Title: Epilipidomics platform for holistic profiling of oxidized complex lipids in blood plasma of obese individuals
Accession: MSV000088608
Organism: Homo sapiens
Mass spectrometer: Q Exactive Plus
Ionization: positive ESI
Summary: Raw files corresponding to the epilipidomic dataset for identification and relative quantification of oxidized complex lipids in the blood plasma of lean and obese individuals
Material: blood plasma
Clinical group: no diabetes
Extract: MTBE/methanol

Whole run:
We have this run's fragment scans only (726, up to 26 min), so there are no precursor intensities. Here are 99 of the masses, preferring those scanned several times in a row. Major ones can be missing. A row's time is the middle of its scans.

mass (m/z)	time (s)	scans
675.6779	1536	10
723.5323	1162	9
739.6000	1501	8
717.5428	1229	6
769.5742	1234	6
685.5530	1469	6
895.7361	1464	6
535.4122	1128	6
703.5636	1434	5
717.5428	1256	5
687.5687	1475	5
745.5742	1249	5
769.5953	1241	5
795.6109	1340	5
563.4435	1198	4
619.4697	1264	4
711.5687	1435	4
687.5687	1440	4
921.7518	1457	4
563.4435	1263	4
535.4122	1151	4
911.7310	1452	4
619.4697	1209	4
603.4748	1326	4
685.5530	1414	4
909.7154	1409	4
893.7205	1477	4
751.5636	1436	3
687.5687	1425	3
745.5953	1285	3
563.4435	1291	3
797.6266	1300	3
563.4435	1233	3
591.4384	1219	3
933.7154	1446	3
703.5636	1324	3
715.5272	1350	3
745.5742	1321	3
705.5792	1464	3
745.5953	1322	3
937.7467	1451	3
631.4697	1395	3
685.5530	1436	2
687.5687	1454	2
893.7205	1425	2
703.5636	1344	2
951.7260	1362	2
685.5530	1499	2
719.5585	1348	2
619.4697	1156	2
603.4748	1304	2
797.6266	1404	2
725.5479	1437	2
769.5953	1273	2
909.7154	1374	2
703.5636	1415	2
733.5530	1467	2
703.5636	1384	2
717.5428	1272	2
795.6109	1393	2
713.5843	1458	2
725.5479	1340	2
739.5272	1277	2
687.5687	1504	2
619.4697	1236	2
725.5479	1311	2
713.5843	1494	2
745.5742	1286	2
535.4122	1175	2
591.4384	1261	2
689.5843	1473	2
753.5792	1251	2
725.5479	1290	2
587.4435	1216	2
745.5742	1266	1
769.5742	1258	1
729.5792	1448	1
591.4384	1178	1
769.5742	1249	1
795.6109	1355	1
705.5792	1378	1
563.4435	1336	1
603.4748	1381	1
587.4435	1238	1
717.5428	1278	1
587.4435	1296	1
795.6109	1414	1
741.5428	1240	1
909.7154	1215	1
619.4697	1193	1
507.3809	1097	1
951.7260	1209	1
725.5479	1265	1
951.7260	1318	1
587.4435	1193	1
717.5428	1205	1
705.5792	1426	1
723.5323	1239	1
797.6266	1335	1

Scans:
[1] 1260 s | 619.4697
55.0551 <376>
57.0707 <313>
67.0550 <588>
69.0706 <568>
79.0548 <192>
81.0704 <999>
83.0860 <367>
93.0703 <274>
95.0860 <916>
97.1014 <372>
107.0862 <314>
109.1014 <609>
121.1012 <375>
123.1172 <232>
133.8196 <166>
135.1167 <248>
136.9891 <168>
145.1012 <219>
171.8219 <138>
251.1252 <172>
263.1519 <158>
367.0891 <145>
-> A weak lead: PA O-31:1, C34H67O7P, [M+H]+. This scan alone may not settle the call. Confidence 0.69.
Assigned peaks: 55.0551: C4H7+; 57.0707: C4H9+; 67.0550: C5H7+; 69.0706: C5H9+; 79.0548: C6H7+; 81.0704: C6H9+; 83.0860: C6H11+; 93.0703: C7H9+; 95.0860: C7H11+; 97.1014: C7H13+; 107.0862: C8H11+; 109.1014: C8H13+; 121.1012: C9H13+; 123.1172: C9H15+; 135.1167: C10H15+; 145.1012: C11H13+

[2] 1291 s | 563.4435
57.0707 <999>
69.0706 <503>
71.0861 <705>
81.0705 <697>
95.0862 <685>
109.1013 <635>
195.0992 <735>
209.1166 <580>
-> Likely formula C36H60O3 ([M+Na]+, ion C36H60NaO3+). Confidence 0.74. Likely class: Steroids and steroid derivatives. This scan alone may not settle the call.
Possible structures for C36H60O3 [M+Na]+ (probability): CC(=O)CCCCCCC(=O)OC1CCC2(C)C(=CCC3C2CCC2(C)C(C(C)CCCC(C)C)CCC32)C1 12%; CC(C)CCCC(C)C1CCC2C3CC=C4CC(OC(=O)CCCCCCCC=O)CCC4(C)C3CCC12C 11%; something else 77%
Assigned peaks: 57.0707: C4H9+; 69.0706: C5H9+; 71.0861: C5H11+; 81.0705: C6H9+; 95.0862: C7H11+; 109.1013: C8H13+; 195.0992: C9H16NaO3+; 209.1166: C10H18NaO3+

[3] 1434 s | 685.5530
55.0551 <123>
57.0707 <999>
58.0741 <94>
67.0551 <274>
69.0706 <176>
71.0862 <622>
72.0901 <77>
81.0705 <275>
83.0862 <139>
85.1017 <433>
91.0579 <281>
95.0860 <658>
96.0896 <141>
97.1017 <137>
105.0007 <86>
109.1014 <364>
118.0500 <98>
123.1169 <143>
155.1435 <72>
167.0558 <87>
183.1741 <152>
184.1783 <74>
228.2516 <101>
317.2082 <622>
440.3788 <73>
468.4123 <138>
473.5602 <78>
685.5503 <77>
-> Likely formula C45H74O3 ([M+Na]+, ion C45H74NaO3+). Confidence 0.74. Likely class: Steroids and steroid derivatives. This scan alone may not settle the call.
Assigned peaks: 55.0551: C4H7+; 57.0707: C4H9+; 67.0551: C5H7+; 69.0706: C5H9+; 71.0862: C5H11+; 81.0705: C6H9+; 83.0862: C6H11+; 85.1017: C6H13+; 95.0860: C7H11+; 97.1017: C7H13+; 109.1014: C8H13+; 123.1169: C9H15+; 155.1435: C10H19O+; 685.5503: C45H74NaO3+ precursor

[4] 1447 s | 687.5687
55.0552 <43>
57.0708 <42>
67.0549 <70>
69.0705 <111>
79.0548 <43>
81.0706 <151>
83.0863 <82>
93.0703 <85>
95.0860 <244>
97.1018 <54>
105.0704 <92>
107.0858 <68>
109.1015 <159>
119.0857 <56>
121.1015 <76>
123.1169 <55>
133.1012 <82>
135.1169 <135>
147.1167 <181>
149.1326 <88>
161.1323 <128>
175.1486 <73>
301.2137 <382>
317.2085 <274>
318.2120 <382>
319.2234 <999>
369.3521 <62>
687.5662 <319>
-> Likely formula C45H76O3 ([M+Na]+, ion C45H76NaO3+).

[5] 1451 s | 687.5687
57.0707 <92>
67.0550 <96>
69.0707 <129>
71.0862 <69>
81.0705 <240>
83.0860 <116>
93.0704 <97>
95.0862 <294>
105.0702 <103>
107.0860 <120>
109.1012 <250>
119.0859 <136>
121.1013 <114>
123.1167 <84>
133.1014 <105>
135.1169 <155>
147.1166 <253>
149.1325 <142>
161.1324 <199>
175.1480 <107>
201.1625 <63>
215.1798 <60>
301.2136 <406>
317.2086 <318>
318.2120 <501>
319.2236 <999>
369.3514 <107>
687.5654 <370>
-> Likely formula C45H76O3 ([M+Na]+, ion C45H76NaO3+). Confidence 0.71.
Assigned peaks: 57.0707: C4H9+; 67.0550: C5H7+; 69.0707: C5H9+; 71.0862: C5H11+; 81.0705: C6H9+; 83.0860: C6H11+; 93.0704: C7H9+; 95.0862: C7H11+; 105.0702: C8H9+; 107.0860: C8H11+; 109.1012: C8H13+; 119.0859: C9H11+; 121.1013: C9H13+; 123.1167: C9H15+; 133.1014: C10H13+; 135.1169: C10H15+; 147.1166: C11H15+; 149.1325: C11H17+; 161.1324: C12H17+; 175.1480: C13H19+; 215.1798: C16H23+; 687.5654: C45H76NaO3+ precursor

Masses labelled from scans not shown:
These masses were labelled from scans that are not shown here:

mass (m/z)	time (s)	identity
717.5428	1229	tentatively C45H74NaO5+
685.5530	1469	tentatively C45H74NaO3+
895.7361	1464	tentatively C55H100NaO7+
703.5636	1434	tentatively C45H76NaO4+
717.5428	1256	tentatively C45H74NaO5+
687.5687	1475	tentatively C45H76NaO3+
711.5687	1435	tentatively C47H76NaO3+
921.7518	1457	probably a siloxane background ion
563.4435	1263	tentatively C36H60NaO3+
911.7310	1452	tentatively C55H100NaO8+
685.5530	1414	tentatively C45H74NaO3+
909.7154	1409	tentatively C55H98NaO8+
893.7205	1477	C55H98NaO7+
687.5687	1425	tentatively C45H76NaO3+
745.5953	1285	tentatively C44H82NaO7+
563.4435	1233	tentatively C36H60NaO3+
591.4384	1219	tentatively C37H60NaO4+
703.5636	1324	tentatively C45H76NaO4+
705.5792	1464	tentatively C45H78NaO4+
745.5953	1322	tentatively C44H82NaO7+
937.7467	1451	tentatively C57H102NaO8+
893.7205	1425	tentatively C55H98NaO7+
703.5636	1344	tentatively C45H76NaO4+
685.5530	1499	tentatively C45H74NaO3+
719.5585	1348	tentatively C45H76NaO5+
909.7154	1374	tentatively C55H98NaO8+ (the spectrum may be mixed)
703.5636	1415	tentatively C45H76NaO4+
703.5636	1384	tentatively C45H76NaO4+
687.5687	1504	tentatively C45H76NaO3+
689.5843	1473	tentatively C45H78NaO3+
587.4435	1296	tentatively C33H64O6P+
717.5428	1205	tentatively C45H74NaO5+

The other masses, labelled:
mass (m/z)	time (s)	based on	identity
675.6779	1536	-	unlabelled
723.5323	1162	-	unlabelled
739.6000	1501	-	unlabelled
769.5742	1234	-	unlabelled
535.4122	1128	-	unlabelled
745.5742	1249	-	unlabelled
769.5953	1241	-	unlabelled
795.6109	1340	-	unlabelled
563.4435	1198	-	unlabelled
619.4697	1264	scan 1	tentatively PA O-31:1, C34H67O7P [M+H]+
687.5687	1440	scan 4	probably C45H76O3 [M+Na]+
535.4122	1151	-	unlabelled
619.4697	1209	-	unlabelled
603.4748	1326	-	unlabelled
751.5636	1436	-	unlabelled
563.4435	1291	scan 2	probably C36H60O3 [M+Na]+
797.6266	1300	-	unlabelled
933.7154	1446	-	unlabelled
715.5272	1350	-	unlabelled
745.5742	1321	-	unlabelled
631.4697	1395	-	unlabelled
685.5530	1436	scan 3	probably C45H74O3 [M+Na]+
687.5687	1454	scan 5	probably C45H76O3 [M+Na]+
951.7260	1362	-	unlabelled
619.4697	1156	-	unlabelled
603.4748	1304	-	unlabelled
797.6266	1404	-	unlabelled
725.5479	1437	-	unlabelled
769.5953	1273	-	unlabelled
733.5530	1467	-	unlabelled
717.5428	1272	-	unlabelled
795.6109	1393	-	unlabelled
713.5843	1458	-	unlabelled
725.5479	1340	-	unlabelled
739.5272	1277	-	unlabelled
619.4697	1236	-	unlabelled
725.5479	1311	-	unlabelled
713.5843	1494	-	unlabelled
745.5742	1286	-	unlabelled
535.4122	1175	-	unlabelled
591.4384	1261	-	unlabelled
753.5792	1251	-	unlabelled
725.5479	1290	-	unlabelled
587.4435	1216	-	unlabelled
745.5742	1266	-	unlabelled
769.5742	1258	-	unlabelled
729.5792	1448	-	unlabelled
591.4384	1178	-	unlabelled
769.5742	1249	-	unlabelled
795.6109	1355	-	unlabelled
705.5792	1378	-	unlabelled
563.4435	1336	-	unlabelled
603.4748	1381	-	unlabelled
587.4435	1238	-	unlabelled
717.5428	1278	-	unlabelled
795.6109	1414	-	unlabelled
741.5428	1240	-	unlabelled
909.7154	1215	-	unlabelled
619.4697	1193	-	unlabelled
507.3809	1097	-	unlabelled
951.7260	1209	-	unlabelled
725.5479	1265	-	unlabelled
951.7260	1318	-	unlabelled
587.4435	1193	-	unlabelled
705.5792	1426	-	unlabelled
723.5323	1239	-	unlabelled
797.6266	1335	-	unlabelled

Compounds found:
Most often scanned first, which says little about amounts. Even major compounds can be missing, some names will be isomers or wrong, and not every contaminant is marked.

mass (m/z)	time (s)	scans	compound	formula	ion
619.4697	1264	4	tentatively PA O-31:1	C34H67O7P	[M+H]+